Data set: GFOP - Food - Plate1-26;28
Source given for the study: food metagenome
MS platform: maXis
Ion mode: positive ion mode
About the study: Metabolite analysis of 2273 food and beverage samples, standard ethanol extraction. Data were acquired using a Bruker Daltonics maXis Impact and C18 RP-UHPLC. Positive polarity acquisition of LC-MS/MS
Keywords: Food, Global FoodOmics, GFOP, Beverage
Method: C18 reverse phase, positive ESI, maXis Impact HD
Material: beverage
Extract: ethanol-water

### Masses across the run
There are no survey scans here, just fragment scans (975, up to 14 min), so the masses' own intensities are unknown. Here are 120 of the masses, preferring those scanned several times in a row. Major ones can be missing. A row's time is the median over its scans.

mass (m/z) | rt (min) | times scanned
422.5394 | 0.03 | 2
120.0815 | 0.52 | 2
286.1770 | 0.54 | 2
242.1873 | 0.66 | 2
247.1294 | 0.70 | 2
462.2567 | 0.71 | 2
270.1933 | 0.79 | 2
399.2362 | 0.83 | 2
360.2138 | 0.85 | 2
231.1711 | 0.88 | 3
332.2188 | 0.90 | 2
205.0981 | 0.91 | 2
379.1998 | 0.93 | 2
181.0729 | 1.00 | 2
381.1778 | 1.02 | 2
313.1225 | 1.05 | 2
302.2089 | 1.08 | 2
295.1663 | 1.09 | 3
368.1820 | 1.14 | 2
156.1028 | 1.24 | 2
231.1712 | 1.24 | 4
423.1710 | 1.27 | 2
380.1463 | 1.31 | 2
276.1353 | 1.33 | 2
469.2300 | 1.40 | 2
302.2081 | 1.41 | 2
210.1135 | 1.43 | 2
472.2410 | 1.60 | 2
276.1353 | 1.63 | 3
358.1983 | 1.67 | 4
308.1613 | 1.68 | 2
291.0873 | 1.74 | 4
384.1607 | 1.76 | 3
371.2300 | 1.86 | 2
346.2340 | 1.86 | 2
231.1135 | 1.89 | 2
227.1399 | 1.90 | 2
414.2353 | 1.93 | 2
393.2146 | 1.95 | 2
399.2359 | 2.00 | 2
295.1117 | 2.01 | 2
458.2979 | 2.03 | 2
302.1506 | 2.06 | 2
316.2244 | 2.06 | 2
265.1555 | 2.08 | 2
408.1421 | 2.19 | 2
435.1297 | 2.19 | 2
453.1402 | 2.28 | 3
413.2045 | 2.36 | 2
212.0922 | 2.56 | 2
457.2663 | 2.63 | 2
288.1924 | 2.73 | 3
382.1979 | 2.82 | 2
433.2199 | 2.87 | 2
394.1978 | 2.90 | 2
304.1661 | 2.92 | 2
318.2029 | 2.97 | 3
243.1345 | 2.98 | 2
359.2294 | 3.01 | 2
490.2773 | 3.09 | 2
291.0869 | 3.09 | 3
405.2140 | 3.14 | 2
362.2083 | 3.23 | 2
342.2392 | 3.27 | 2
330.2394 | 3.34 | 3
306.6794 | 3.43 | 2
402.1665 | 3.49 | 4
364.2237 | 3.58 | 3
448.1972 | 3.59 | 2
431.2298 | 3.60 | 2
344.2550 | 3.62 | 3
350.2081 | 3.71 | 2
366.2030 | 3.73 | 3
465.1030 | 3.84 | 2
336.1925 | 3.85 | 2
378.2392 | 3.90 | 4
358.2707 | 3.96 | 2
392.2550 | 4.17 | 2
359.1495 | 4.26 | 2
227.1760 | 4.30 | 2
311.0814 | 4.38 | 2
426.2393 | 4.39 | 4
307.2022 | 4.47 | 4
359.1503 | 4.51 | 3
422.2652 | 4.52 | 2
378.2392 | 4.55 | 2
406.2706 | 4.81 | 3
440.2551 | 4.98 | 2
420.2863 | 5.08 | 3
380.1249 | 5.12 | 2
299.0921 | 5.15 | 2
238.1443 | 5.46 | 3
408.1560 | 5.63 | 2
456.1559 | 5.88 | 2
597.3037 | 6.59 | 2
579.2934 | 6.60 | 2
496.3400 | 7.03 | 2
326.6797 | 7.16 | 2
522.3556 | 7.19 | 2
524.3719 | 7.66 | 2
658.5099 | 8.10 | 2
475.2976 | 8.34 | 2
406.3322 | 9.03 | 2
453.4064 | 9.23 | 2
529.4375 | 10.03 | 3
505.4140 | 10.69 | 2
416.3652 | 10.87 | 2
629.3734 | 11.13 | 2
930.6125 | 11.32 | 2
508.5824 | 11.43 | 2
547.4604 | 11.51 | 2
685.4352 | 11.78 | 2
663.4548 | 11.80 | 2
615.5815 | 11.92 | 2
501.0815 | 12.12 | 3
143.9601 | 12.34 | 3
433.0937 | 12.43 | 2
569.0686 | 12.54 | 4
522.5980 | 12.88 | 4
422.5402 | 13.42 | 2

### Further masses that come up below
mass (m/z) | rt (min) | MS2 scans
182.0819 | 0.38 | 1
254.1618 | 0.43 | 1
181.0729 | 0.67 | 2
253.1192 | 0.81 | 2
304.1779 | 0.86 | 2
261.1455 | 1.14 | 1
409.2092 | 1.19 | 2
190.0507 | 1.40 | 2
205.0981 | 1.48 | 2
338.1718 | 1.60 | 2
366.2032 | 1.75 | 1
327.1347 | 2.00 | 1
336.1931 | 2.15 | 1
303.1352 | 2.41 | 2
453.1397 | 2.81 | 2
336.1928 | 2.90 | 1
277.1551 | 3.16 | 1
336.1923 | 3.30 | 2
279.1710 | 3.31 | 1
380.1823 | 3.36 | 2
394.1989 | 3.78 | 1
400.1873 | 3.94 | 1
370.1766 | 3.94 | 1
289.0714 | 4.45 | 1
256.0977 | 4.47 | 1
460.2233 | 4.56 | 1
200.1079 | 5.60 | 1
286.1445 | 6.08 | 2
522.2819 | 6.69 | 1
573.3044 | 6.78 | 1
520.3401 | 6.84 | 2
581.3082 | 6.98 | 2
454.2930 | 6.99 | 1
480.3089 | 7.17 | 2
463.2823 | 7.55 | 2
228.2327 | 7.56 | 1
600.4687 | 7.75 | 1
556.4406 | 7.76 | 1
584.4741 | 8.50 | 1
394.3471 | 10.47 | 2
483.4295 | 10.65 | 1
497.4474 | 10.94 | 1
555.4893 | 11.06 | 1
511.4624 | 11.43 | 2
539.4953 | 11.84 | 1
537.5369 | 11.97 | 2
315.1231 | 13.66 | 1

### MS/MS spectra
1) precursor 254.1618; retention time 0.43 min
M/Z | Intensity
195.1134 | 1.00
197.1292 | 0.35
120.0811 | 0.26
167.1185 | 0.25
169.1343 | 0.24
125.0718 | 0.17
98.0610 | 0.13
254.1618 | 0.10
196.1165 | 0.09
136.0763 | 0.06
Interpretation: Tentatively Verpacamide A, NC(N)=NCCCC1NC(=O)C2CCCN2C1=O or a related isomer (C11H19N5O2, [M+H]+).
Peak formulas, by exact mass:
- 254.1618 = precursor
- 197.1292 = C10H17N2O2+
- 195.1134 = C10H15N2O2+
- 169.1343 = C9H17N2O+
- 167.1185 = C9H15N2O+
- 136.0763 = C8H10NO+
- 125.0718 = C6H9N2O+
- 98.0610 = C5H8NO+

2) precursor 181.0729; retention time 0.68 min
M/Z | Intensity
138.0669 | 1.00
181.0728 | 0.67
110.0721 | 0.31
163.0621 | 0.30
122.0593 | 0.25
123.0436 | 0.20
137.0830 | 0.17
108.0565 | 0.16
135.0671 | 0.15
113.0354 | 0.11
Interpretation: C7H8N4O2, seen as [M+H]+. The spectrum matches Theobromine, Cn1cnc2c1c(=O)[nH]c(=O)n2C (MSI level 2). Stereochemistry is not determined.
Peak formulas, by exact mass:
- 181.0728 = precursor
- 163.0621 = C7H7N4O+
- 138.0669 = C6H8N3O+
- 137.0830 = C6H9N4+
- 135.0671 = C6H7N4+
- 123.0436 = C5H5N3O+•
- 122.0593 = C5H6N4+•
- 113.0354 = C4H5N2O2+
- 110.0721 = C5H8N3+
- 108.0565 = C5H6N3+

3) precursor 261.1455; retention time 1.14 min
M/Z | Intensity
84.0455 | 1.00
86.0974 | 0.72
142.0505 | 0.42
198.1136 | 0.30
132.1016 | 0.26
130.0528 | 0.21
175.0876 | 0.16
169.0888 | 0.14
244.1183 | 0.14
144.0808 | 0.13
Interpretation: Likely gamma-Glutamylleucine, CC(C)CC(NC(=O)CCC(N)C(=O)O)C(=O)O or a close isomer (C11H20N2O5, [M+H]+).
Structure candidates for C11H20N2O5 [M+H]+, most likely first:
- gamma-Glutamylleucine, CC(C)CC(NC(=O)CCC(N)C(=O)O)C(=O)O: 0.46
- gamma-Glu-Ile, CCC(C)C(NC(=O)CCC(N)C(=O)O)C(=O)O: 0.05
- CC(C)CC(NC(CCC(N)=O)C(=O)O)C(=O)O: 0.04
- Glu-Leu, CC(C)CC(NC(=O)C(N)CCC(=O)O)C(=O)O: 0.03
- something else: 0.42
Peak formulas, by exact mass:
- 244.1183 = C11H18NO5+
- 198.1136 = C10H16NO3+
- 175.0876 = C10H11N2O+
- 144.0808 = C10H10N+
- 142.0505 = C6H8NO3+
- 132.1016 = C6H14NO2+
- 130.0528 = C8H6N2+•
- 86.0974 = C5H12N+
- 84.0455 = C4H6NO+

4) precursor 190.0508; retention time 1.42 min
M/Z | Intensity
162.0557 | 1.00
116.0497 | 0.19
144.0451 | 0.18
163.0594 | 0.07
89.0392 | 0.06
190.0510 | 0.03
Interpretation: Kynurenic acid, C10H7NO3, [M+H]+, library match (level 2). SMILES O=C(O)c1cc(=O)c2ccccc2[nH]1 Ambiguous: 1-oxo-1,2-dihydroisoquinoline-3-carboxylic acid (O=C(O)c1cc2ccccc2c(=O)[nH]1) fits too.
Peak formulas, by exact mass:
- 190.0510 = precursor
- 162.0557 = C9H8NO2+
- 144.0451 = C9H6NO+
- 116.0497 = C8H6N+
- 89.0392 = C7H5+

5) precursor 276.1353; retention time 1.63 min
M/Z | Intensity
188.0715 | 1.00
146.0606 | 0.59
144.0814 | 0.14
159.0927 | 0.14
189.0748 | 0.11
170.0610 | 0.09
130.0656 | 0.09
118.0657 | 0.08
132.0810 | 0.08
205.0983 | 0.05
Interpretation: Likely Alanyl-tryptophan, CC(N)C(=O)NC(Cc1c[nH]c2ccccc12)C(=O)O or a close isomer (C14H17N3O3, [M+H]+).
Peak formulas, by exact mass:
- 205.0983 = C11H13N2O2+
- 188.0715 = C11H10NO2+
- 170.0610 = C11H8NO+
- 159.0927 = C10H11N2+
- 146.0606 = C9H8NO+
- 144.0814 = C10H10N+
- 132.0810 = C9H10N+
- 130.0656 = C9H8N+
- 118.0657 = C8H8N+

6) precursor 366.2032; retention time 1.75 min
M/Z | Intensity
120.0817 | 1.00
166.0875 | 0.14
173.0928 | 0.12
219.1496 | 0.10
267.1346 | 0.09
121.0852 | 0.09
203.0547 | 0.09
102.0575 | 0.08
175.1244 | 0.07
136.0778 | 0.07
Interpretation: Tentatively Val-Phe-Thr, CC(C)C(N)C(=O)NC(Cc1ccccc1)C(=O)NC(C(=O)O)C(C)O or a related isomer (C18H27N3O5, [M+H]+).
Structure candidates for C18H27N3O5 [M+H]+, most likely first:
- Val-Phe-Thr, CC(C)C(N)C(=O)NC(Cc1ccccc1)C(=O)NC(C(=O)O)C(C)O: 0.16
- something else: 0.84
Peak formulas, by exact mass:
- 267.1346 = C13H19N2O4+
- 219.1496 = C13H19N2O+
- 175.1244 = C11H15N2+
- 173.0928 = C7H13N2O3+
- 166.0875 = C9H12NO2+

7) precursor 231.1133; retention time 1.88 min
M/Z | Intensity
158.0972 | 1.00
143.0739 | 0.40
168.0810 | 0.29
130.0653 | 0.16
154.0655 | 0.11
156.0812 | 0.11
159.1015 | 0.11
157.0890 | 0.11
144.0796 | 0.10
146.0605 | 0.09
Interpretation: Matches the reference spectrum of Tetrahydroharman-3-carboxylic acid. Formula C13H14N2O2, ion [M+H]+, structure CC1NC(C(=O)O)Cc2c1[nH]c1ccccc21. Isomers are not excluded.
Peak formulas, by exact mass:
- 168.0810 = C12H10N+
- 158.0972 = C11H12N+
- 157.0890 = C11H11N+•
- 156.0812 = C11H10N+
- 154.0655 = C11H8N+
- 146.0605 = C9H8NO+
- 143.0739 = C10H9N+•
- 130.0653 = C9H8N+ indolylmethyl (quinolinium)

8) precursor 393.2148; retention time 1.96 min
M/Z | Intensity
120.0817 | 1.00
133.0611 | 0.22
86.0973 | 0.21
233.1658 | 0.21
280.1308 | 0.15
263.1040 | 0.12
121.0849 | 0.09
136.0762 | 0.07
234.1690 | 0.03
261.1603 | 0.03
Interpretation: Tentatively Leu-Phe-Asn, CC(C)CC(N)C(=O)NC(Cc1ccccc1)C(=O)NC(CC(N)=O)C(=O)O or a related isomer (C19H28N4O5, [M+H]+).
Structure candidates for C19H28N4O5 [M+H]+, most likely first:
- Leu-Phe-Asn, CC(C)CC(N)C(=O)NC(Cc1ccccc1)C(=O)NC(CC(N)=O)C(=O)O: 0.08
- Ile-Phe-Asn, CCC(C)C(N)C(=O)NC(Cc1ccccc1)C(=O)NC(CC(N)=O)C(=O)O: 0.04
- something else: 0.88
Peak formulas, by exact mass:
- 280.1308 = C13H18N3O4+
- 263.1040 = C13H15N2O4+
- 233.1658 = C14H21N2O+
- 136.0762 = C8H10NO+
- 133.0611 = C4H9N2O3+
- 86.0973 = C5H12N+

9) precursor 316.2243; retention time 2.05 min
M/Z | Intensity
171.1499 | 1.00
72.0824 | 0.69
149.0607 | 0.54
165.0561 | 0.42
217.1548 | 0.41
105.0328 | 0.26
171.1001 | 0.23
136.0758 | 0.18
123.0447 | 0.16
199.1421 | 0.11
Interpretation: Tentatively CC(C)C(N)C(=O)NC(C(=O)NC(C(=O)O)C(C)C)C(C)C or a related isomer (C15H29N3O4, [M+H]+). A better scan would help confirm this.
Peak formulas, by exact mass:
- 217.1548 = C10H21N2O3+
- 171.1499 = C9H19N2O+
- 165.0561 = C9H9O3+
- 149.0607 = C9H9O2+
- 136.0758 = C8H10NO+
- 123.0447 = C7H7O2+
- 105.0328 = C5H3N3+•

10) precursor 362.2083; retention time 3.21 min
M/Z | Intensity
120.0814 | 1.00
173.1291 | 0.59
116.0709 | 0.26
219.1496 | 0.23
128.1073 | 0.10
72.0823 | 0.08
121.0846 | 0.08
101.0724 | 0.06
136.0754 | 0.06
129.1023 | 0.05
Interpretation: Tentatively Phe-Val-Pro, CC(C)C(NC(=O)C(N)Cc1ccccc1)C(=O)N1CCCC1C(=O)O or a related isomer (C19H27N3O4, [M+H]+).
Peak formulas, by exact mass:
- 219.1496 = C13H19N2O+
- 173.1291 = C8H17N2O2+
- 136.0754 = C8H10NO+
- 129.1023 = C6H13N2O+
- 128.1073 = C7H14NO+
- 116.0709 = C5H10NO2+
- 101.0724 = C4H9N2O+

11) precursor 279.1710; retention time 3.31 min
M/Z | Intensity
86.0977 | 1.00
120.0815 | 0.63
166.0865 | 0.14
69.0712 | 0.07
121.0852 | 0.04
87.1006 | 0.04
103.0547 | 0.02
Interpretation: [M+H]+, C15H22N2O3, CC(C)CC(N)C(=O)NC(Cc1ccccc1)C(=O)O, H-Leu-Phe-OH [level 2] Stereochemistry is not determined.
Peak formulas, by exact mass:
- 166.0865 = C9H12NO2+
- 86.0977 = C5H12N+
- 69.0712 = C5H9+

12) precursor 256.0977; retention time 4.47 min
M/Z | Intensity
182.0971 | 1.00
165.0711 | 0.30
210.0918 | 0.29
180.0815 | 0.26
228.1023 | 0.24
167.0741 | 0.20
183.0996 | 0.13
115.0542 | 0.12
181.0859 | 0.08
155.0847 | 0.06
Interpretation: [M+H]+ of C15H13NO3; best candidate, uncertain: O=Cc1ccc2n1C(Cc1ccccc1)C(=O)OC2.
Structure candidates for C15H13NO3 [M+H]+, most likely first:
- O=Cc1ccc2n1C(Cc1ccccc1)C(=O)OC2: 0.55
- O=C(O)Cc1cc2c([nH]1)C(=O)c1ccccc1CC2: 0.04
- something else: 0.41
Peak formulas, by exact mass:
- 228.1023 = C14H14NO2+
- 210.0918 = C14H12NO+
- 182.0971 = C13H12N+
- 180.0815 = C13H10N+
- 167.0741 = C12H9N+•
- 165.0711 = C13H9+
- 115.0542 = C9H7+

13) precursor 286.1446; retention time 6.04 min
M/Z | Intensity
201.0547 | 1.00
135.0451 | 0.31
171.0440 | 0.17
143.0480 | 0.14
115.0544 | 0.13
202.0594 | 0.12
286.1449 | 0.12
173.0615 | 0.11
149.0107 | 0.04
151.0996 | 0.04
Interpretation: Level 2: Piperine | C17H19NO3 | [M+H]+ | c12cc(C=CC=CC(=O)N3CCCCC3)ccc1OCO2 A positional isomer or stereoisomer could give the same spectrum.
Peak formulas, by exact mass:
- 286.1449 = precursor
- 201.0547 = C12H9O3+ from *C(=O)C=CC=Cc1ccc2c(c1)OCO2
- 173.0615 = C11H9O2+ from *C=CC=Cc1ccc2c(c1)OCO2
- 171.0440 = C11H7O2+
- 135.0451 = C8H7O2+
- 115.0544 = C9H7+

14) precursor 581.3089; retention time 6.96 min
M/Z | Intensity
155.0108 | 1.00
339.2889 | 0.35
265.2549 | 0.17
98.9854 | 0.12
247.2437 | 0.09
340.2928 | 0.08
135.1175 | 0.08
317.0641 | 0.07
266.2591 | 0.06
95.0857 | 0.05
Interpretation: A weak lead: LPI 18:1, C27H51O12P, [M+H-H2O]+.
Peak formulas, by exact mass:
- 339.2889 = C21H39O3+
- 317.0641 = C9H18O10P+
- 265.2549 = C18H33O+
- 247.2437 = C18H31+
- 155.0108 = C3H8O5P+
- 135.1175 = C10H15+
- 98.9854 = H4O4P+
- 95.0857 = C7H11+

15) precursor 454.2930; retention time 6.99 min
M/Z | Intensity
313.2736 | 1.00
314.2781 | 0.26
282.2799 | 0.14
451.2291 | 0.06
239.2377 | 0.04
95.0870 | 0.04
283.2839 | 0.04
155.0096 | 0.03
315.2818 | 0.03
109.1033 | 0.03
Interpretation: Fragments are those of a lysophosphatidylethanolamine. Mass fits LPE 16:0, C21H44NO7P, as [M+H]+. The spectrum gives chain length, not branching or attachment site.
Peak formulas, by exact mass:
- 313.2736 = C19H37O3+
- 282.2799 = C18H36NO+
- 239.2377 = C16H31O+
- 95.0870 = C7H11+

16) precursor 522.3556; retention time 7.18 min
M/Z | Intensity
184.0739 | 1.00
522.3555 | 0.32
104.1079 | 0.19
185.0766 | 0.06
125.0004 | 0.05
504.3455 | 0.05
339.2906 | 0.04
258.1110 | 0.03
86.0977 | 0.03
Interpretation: Lipid: LPC 18:1 (C26H52NO7P, [M+H]+). The chain is known only by its carbons and double bonds.
Peak formulas, by exact mass:
- 522.3555 = precursor
- 504.3455 = C26H51NO6P+
- 339.2906 = C21H39O3+
- 184.0739 = C5H15NO4P+
- 125.0004 = C2H6O4P+
- 104.1079 = C5H14NO+

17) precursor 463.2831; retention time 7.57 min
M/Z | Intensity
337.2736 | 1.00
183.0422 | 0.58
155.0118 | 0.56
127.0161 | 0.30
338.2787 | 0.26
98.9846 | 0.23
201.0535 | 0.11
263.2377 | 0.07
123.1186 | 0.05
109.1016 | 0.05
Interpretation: Tentatively CCCCCC=CCC=CCCCCCCCC(=O)OCC(O)COP(=O)(O)OCC or a related isomer (C23H43O7P, [M+H]+).
Structure candidates for C23H43O7P [M+H]+, most likely first:
- CCCCCC=CCC=CCCCCCCCC(=O)OCC(O)COP(=O)(O)OCC: 0.41
- CCCCCC=CCC=CCCCCCCCC(=O)OC(CO)COP(=O)(O)OCC (in silico): 0.05
- something else: 0.54
Peak formulas, by exact mass:
- 337.2736 = C21H37O3+
- 263.2377 = C18H31O+
- 201.0535 = C5H14O6P+
- 183.0422 = C5H12O5P+
- 155.0118 = C3H8O5P+
- 127.0161 = C2H8O4P+
- 109.1016 = C8H13+
- 98.9846 = H4O4P+

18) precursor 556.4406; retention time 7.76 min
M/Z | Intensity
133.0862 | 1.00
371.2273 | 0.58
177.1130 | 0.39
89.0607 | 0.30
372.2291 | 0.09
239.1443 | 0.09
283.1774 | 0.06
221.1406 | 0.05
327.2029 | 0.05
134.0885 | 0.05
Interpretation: Tentatively Octaethylene glycol monododecyl ether, CCCCCCCCCCCCOCCOCCOCCOCCOCCOCCOCCOCCO or a related isomer (C28H58O9, [M+NH4]+). Class: Organooxygen compounds.
Peak formulas, by exact mass:
- 371.2273 = C16H35O9+
- 327.2029 = C14H31O8+
- 283.1774 = C12H27O7+
- 239.1443 = C17H19O+
- 221.1406 = C10H21O5+
- 177.1130 = C8H17O4+
- 133.0862 = C6H13O3+
- 89.0607 = C4H9O2+

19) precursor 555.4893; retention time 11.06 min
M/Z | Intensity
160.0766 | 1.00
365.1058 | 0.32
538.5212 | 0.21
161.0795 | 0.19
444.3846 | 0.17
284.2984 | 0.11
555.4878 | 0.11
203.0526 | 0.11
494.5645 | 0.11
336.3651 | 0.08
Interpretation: Tentatively N-[2-(5-hydroxy-1H-indol-3-yl)ethyl]hexacosanamide, CCCCCCCCCCCCCCCCCCCCCCCCCC(=O)NCCc1c[nH]c2ccc(O)cc12 or a related isomer (C36H62N2O2, [M+H]+). Class: Indoles and derivatives.
Peak formulas, by exact mass:
- 555.4878 = precursor
- 444.3846 = C29H50NO2+
- 336.3651 = C23H46N+
- 160.0766 = C10H10NO+

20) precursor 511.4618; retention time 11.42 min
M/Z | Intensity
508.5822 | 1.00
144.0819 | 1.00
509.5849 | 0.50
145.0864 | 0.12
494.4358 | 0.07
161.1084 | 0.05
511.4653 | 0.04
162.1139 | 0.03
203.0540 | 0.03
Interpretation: Likely tryptamine-C24:0, CCCCCCCCCCCCCCCCCCCCCCCC(=O)NCCc1c[nH]c2ccccc12 or a close isomer (C34H58N2O, [M+H]+). Some main peaks are unassigned, so the spectrum may be mixed.

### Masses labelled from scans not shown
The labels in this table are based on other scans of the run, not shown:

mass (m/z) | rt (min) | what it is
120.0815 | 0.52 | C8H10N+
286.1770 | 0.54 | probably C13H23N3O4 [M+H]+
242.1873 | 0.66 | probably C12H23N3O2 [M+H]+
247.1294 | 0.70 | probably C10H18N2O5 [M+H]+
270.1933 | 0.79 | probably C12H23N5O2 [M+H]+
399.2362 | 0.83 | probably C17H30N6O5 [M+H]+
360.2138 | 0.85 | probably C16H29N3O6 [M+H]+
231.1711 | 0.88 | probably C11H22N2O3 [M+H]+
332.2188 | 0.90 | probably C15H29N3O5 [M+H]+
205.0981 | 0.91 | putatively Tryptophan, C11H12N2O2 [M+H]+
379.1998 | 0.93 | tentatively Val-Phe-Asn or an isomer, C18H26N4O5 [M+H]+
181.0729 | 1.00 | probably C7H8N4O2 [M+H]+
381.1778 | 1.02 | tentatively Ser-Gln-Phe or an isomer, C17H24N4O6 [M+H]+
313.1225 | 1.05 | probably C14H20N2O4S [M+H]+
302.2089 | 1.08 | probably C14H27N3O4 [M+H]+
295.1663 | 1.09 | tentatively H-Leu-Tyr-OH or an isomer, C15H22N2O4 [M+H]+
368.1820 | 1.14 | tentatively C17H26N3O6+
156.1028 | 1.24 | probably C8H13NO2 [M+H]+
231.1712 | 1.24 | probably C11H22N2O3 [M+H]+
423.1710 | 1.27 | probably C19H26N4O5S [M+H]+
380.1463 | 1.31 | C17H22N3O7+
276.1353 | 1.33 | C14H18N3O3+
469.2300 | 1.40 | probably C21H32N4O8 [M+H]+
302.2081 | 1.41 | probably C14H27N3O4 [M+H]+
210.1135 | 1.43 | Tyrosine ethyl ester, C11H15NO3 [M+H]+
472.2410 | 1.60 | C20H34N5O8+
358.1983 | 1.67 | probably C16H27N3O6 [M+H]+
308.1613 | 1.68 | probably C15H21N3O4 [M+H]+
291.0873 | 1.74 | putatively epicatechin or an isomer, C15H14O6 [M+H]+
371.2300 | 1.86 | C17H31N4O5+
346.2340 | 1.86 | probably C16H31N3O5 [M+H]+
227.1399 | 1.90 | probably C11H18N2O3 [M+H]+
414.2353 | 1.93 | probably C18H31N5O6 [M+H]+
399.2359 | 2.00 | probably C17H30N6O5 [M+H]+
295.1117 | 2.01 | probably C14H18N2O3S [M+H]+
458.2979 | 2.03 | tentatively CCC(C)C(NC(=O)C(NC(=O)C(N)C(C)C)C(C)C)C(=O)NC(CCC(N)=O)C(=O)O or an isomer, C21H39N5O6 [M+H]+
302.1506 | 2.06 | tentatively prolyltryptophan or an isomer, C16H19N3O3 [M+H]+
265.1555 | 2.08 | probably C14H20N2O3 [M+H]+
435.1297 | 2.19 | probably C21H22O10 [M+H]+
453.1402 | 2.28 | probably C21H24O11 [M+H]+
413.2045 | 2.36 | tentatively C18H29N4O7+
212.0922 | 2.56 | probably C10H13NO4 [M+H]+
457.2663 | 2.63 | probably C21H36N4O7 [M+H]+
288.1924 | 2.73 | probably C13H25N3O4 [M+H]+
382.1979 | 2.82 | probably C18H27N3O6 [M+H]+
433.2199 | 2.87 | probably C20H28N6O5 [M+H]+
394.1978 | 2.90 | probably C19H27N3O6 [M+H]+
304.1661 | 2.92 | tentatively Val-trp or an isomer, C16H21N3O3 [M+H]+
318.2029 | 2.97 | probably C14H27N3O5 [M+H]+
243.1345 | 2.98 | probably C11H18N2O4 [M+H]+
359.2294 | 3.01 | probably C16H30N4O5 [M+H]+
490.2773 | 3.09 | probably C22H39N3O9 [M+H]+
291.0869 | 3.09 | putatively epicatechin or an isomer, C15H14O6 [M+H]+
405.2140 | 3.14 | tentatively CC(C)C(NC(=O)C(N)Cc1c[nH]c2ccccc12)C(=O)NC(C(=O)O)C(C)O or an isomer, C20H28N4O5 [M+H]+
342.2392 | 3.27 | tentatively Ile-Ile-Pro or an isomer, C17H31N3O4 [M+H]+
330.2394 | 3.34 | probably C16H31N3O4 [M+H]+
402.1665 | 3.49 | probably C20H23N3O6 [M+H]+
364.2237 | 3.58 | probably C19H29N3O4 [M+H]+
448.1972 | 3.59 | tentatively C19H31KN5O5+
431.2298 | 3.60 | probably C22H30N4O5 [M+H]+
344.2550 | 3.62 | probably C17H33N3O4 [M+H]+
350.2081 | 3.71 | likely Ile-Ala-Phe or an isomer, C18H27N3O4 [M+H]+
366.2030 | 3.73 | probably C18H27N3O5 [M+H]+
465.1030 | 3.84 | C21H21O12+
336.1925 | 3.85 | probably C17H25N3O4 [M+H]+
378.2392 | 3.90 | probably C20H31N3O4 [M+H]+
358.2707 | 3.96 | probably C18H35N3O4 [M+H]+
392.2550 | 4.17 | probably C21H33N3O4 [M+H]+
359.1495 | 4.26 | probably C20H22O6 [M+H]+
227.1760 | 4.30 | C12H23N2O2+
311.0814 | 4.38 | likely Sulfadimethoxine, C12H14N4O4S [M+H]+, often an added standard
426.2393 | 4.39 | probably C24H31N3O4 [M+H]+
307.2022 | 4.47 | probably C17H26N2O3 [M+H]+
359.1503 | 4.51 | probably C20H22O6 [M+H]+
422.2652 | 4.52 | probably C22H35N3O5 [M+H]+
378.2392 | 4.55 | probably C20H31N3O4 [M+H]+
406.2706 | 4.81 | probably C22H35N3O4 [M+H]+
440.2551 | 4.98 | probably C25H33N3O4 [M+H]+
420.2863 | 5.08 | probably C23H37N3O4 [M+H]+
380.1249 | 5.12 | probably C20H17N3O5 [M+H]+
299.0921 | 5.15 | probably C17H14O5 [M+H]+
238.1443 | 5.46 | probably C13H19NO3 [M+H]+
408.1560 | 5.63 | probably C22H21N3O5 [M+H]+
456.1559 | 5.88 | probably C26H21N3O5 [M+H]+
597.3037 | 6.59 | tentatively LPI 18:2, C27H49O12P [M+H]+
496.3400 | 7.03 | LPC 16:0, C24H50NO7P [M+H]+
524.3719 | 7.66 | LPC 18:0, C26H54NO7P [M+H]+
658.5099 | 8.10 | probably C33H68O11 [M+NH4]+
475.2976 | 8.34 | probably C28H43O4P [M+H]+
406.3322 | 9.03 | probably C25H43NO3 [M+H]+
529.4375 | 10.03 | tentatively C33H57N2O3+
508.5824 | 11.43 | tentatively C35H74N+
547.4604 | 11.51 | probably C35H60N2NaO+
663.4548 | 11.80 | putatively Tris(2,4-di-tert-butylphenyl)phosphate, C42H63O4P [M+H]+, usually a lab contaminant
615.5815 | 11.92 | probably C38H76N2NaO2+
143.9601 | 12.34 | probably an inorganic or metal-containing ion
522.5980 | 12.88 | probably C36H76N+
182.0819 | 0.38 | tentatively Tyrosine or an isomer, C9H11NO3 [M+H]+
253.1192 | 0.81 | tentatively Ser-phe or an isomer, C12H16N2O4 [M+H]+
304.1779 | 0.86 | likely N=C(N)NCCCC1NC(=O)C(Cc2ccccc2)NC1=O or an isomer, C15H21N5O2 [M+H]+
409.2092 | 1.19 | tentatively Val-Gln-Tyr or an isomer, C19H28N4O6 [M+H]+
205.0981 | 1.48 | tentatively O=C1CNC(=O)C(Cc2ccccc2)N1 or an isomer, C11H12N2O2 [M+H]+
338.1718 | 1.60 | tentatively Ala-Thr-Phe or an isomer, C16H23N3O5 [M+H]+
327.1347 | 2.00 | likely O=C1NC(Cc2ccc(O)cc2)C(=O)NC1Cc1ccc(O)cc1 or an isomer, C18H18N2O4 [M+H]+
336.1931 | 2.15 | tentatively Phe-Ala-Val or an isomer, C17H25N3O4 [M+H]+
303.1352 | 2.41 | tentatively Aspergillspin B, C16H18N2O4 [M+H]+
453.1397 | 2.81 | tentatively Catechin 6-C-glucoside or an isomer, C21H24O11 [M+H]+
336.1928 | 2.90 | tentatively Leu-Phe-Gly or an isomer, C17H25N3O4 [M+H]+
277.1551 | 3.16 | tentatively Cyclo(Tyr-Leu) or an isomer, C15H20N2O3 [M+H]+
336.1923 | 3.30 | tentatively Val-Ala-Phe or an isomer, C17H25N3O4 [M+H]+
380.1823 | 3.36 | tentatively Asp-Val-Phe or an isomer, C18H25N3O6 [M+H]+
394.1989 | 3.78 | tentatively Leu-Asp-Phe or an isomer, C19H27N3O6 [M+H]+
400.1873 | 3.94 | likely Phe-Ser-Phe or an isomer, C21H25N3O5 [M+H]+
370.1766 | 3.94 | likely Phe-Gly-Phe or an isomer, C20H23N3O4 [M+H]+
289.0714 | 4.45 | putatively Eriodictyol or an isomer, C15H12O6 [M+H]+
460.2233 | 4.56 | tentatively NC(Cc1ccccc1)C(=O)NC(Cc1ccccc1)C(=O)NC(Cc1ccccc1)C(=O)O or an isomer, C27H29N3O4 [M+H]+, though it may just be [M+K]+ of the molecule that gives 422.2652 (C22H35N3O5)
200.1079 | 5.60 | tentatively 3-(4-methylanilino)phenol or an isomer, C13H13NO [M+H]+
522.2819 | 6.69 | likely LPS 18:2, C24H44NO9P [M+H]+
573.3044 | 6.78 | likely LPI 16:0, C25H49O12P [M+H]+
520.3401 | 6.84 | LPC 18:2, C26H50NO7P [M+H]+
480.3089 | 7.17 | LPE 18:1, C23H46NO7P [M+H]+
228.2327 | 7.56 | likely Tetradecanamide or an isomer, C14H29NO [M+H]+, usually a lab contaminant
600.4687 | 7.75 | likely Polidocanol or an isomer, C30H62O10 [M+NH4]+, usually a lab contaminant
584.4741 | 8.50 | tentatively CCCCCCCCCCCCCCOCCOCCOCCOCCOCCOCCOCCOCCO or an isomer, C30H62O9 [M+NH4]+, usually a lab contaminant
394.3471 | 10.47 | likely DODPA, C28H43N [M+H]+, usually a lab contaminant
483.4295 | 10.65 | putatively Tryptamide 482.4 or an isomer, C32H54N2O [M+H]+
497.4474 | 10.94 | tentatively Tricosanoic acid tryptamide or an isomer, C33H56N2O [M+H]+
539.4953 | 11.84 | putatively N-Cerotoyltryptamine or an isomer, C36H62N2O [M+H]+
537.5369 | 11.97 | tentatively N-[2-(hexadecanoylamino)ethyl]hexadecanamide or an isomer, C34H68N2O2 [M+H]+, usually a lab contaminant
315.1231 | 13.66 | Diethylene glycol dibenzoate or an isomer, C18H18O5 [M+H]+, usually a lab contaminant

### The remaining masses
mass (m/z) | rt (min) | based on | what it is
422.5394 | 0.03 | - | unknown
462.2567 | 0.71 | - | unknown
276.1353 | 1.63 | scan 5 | likely Alanyl-tryptophan or an isomer, C14H17N3O3 [M+H]+
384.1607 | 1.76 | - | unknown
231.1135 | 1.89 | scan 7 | putatively Tetrahydroharman-3-carboxylic acid, C13H14N2O2 [M+H]+
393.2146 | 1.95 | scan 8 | tentatively Leu-Phe-Asn or an isomer, C19H28N4O5 [M+H]+
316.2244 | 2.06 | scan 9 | tentatively CC(C)C(N)C(=O)NC(C(=O)NC(C(=O)O)C(C)C)C(C)C or an isomer, C15H29N3O4 [M+H]+
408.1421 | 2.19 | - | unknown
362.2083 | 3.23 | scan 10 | tentatively Phe-Val-Pro or an isomer, C19H27N3O4 [M+H]+
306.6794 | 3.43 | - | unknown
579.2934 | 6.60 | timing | probably [M+H-H2O]+ of the molecule that gives 597.3037 (tentatively LPI 18:2)
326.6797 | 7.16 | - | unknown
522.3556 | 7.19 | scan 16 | LPC 18:1, C26H52NO7P [M+H]+
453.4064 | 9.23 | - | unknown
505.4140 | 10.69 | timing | probably [M+Na]+ of the molecule that gives 483.4295 (putatively Tryptamide 482.4 or an isomer)
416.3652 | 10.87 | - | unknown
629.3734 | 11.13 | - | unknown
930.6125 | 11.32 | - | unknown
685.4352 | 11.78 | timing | probably [M+Na]+ of the molecule that gives 663.4548 (putatively Tris(2,4-di-tert-butylphenyl)phosphate), usually a lab contaminant
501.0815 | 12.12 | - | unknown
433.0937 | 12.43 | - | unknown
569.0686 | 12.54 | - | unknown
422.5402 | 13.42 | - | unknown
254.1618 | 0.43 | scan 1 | tentatively Verpacamide A or an isomer, C11H19N5O2 [M+H]+
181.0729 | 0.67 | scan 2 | putatively Theobromine, C7H8N4O2 [M+H]+
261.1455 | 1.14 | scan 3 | likely gamma-Glutamylleucine or an isomer, C11H20N2O5 [M+H]+
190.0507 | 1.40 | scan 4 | putatively Kynurenic acid or an isomer, C10H7NO3 [M+H]+
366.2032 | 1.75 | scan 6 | tentatively Val-Phe-Thr or an isomer, C18H27N3O5 [M+H]+
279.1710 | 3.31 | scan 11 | putatively H-Leu-Phe-OH or an isomer, C15H22N2O3 [M+H]+
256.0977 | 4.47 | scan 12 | tentatively O=Cc1ccc2n1C(Cc1ccccc1)C(=O)OC2, C15H13NO3 [M+H]+
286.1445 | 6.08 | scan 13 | putatively Piperine, C17H19NO3 [M+H]+
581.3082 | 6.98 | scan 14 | tentatively LPI 18:1, C27H51O12P [M+H-H2O]+
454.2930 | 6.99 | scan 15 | LPE 16:0, C21H44NO7P [M+H]+
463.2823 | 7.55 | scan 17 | tentatively CCCCCC=CCC=CCCCCCCCC(=O)OCC(O)COP(=O)(O)OCC or an isomer, C23H43O7P [M+H]+
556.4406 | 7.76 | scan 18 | tentatively Octaethylene glycol monododecyl ether or an isomer, C28H58O9 [M+NH4]+, usually a lab contaminant
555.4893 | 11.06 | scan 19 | tentatively N-[2-(5-hydroxy-1H-indol-3-yl)ethyl]hexacosanamide or an isomer, C36H62N2O2 [M+H]+
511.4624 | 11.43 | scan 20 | likely tryptamine-C24:0 or an isomer, C34H58N2O [M+H]+ (the spectrum may be mixed)

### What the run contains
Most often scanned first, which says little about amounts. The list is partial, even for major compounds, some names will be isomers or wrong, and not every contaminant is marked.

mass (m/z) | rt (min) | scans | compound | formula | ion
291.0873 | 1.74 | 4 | putatively epicatechin or an isomer | C15H14O6 | [M+H]+
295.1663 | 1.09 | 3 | tentatively H-Leu-Tyr-OH or an isomer | C15H22N2O4 | [M+H]+
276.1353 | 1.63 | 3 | likely Alanyl-tryptophan or an isomer | C14H17N3O3 | [M+H]+
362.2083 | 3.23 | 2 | tentatively Phe-Val-Pro or an isomer | C19H27N3O4 | [M+H]+
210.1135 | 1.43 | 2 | Tyrosine ethyl ester | C11H15NO3 | [M+H]+
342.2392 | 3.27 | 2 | tentatively Ile-Ile-Pro or an isomer | C17H31N3O4 | [M+H]+
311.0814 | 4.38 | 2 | likely Sulfadimethoxine, often an added standard | C12H14N4O4S | [M+H]+
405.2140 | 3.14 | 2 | tentatively CC(C)C(NC(=O)C(N)Cc1c[nH]c2ccccc12)C(=O)NC(C(=O)O)C(C)O or an isomer | C20H28N4O5 | [M+H]+
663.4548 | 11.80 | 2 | putatively Tris(2,4-di-tert-butylphenyl)phosphate, usually a lab contaminant | C42H63O4P | [M+H]+
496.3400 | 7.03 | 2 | LPC 16:0 | C24H50NO7P | [M+H]+
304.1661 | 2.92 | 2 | tentatively Val-trp or an isomer | C16H21N3O3 | [M+H]+
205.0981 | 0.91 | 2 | putatively Tryptophan | C11H12N2O2 | [M+H]+
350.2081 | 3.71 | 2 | likely Ile-Ala-Phe or an isomer | C18H27N3O4 | [M+H]+
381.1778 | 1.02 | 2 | tentatively Ser-Gln-Phe or an isomer | C17H24N4O6 | [M+H]+
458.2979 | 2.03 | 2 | tentatively CCC(C)C(NC(=O)C(NC(=O)C(N)C(C)C)C(C)C)C(=O)NC(CCC(N)=O)C(=O)O or an isomer | C21H39N5O6 | [M+H]+
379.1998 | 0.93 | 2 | tentatively Val-Phe-Asn or an isomer | C18H26N4O5 | [M+H]+
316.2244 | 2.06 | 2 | tentatively CC(C)C(N)C(=O)NC(C(=O)NC(C(=O)O)C(C)C)C(C)C or an isomer | C15H29N3O4 | [M+H]+
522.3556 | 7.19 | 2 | LPC 18:1 | C26H52NO7P | [M+H]+
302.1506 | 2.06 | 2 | tentatively prolyltryptophan or an isomer | C16H19N3O3 | [M+H]+
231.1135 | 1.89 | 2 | putatively Tetrahydroharman-3-carboxylic acid | C13H14N2O2 | [M+H]+
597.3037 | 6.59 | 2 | tentatively LPI 18:2 | C27H49O12P | [M+H]+
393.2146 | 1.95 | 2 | tentatively Leu-Phe-Asn or an isomer | C19H28N4O5 | [M+H]+
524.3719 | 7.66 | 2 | LPC 18:0 | C26H54NO7P | [M+H]+
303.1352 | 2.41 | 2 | tentatively Aspergillspin B | C16H18N2O4 | [M+H]+
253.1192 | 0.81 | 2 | tentatively Ser-phe or an isomer | C12H16N2O4 | [M+H]+
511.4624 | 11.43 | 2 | likely tryptamine-C24:0 or an isomer (the spectrum may be mixed) | C34H58N2O | [M+H]+
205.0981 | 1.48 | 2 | tentatively O=C1CNC(=O)C(Cc2ccccc2)N1 or an isomer | C11H12N2O2 | [M+H]+
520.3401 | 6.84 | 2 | LPC 18:2 | C26H50NO7P | [M+H]+
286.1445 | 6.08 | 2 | putatively Piperine | C17H19NO3 | [M+H]+
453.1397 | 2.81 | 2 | tentatively Catechin 6-C-glucoside or an isomer | C21H24O11 | [M+H]+
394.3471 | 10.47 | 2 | likely DODPA, usually a lab contaminant | C28H43N | [M+H]+
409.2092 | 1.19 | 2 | tentatively Val-Gln-Tyr or an isomer | C19H28N4O6 | [M+H]+
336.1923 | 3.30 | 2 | tentatively Val-Ala-Phe or an isomer | C17H25N3O4 | [M+H]+
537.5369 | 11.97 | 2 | tentatively N-[2-(hexadecanoylamino)ethyl]hexadecanamide or an isomer, usually a lab contaminant | C34H68N2O2 | [M+H]+
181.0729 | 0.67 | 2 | putatively Theobromine | C7H8N4O2 | [M+H]+
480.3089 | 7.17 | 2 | LPE 18:1 | C23H46NO7P | [M+H]+
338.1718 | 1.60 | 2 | tentatively Ala-Thr-Phe or an isomer | C16H23N3O5 | [M+H]+
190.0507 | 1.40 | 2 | putatively Kynurenic acid or an isomer | C10H7NO3 | [M+H]+
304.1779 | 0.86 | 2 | likely N=C(N)NCCCC1NC(=O)C(Cc2ccccc2)NC1=O or an isomer | C15H21N5O2 | [M+H]+
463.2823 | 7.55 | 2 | tentatively CCCCCC=CCC=CCCCCCCCC(=O)OCC(O)COP(=O)(O)OCC or an isomer | C23H43O7P | [M+H]+
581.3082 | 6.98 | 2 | tentatively LPI 18:1 | C27H51O12P | [M+H-H2O]+
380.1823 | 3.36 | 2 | tentatively Asp-Val-Phe or an isomer | C18H25N3O6 | [M+H]+
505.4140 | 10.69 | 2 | putatively Tryptamide 482.4 or an isomer | C32H54N2O | probably [M+Na]+
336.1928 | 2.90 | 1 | tentatively Leu-Phe-Gly or an isomer | C17H25N3O4 | [M+H]+
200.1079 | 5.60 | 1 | tentatively 3-(4-methylanilino)phenol or an isomer | C13H13NO | [M+H]+
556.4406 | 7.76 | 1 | tentatively Octaethylene glycol monododecyl ether or an isomer, usually a lab contaminant | C28H58O9 | [M+NH4]+
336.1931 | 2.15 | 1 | tentatively Phe-Ala-Val or an isomer | C17H25N3O4 | [M+H]+
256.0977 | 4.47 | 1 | tentatively O=Cc1ccc2n1C(Cc1ccccc1)C(=O)OC2 | C15H13NO3 | [M+H]+
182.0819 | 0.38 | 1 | tentatively Tyrosine or an isomer | C9H11NO3 | [M+H]+
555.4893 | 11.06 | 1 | tentatively N-[2-(5-hydroxy-1H-indol-3-yl)ethyl]hexacosanamide or an isomer | C36H62N2O2 | [M+H]+
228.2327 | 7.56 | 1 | likely Tetradecanamide or an isomer, usually a lab contaminant | C14H29NO | [M+H]+
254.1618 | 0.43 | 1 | tentatively Verpacamide A or an isomer | C11H19N5O2 | [M+H]+
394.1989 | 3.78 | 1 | tentatively Leu-Asp-Phe or an isomer | C19H27N3O6 | [M+H]+
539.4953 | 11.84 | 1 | putatively N-Cerotoyltryptamine or an isomer | C36H62N2O | [M+H]+
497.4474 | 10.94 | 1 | tentatively Tricosanoic acid tryptamide or an isomer | C33H56N2O | [M+H]+
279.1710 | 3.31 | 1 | putatively H-Leu-Phe-OH or an isomer | C15H22N2O3 | [M+H]+
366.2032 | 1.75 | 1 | tentatively Val-Phe-Thr or an isomer | C18H27N3O5 | [M+H]+
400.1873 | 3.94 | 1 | likely Phe-Ser-Phe or an isomer | C21H25N3O5 | [M+H]+
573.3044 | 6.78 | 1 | likely LPI 16:0 | C25H49O12P | [M+H]+
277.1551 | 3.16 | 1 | tentatively Cyclo(Tyr-Leu) or an isomer | C15H20N2O3 | [M+H]+
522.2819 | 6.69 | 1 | likely LPS 18:2 | C24H44NO9P | [M+H]+
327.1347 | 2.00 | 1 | likely O=C1NC(Cc2ccc(O)cc2)C(=O)NC1Cc1ccc(O)cc1 or an isomer | C18H18N2O4 | [M+H]+
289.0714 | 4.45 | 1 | putatively Eriodictyol or an isomer | C15H12O6 | [M+H]+
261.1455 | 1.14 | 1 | likely gamma-Glutamylleucine or an isomer | C11H20N2O5 | [M+H]+
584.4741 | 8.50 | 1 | tentatively CCCCCCCCCCCCCCOCCOCCOCCOCCOCCOCCOCCOCCO or an isomer, usually a lab contaminant | C30H62O9 | [M+NH4]+
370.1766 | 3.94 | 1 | likely Phe-Gly-Phe or an isomer | C20H23N3O4 | [M+H]+
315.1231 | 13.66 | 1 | Diethylene glycol dibenzoate or an isomer, usually a lab contaminant | C18H18O5 | [M+H]+
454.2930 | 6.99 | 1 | LPE 16:0 | C21H44NO7P | [M+H]+
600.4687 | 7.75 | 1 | likely Polidocanol or an isomer, usually a lab contaminant | C30H62O10 | [M+NH4]+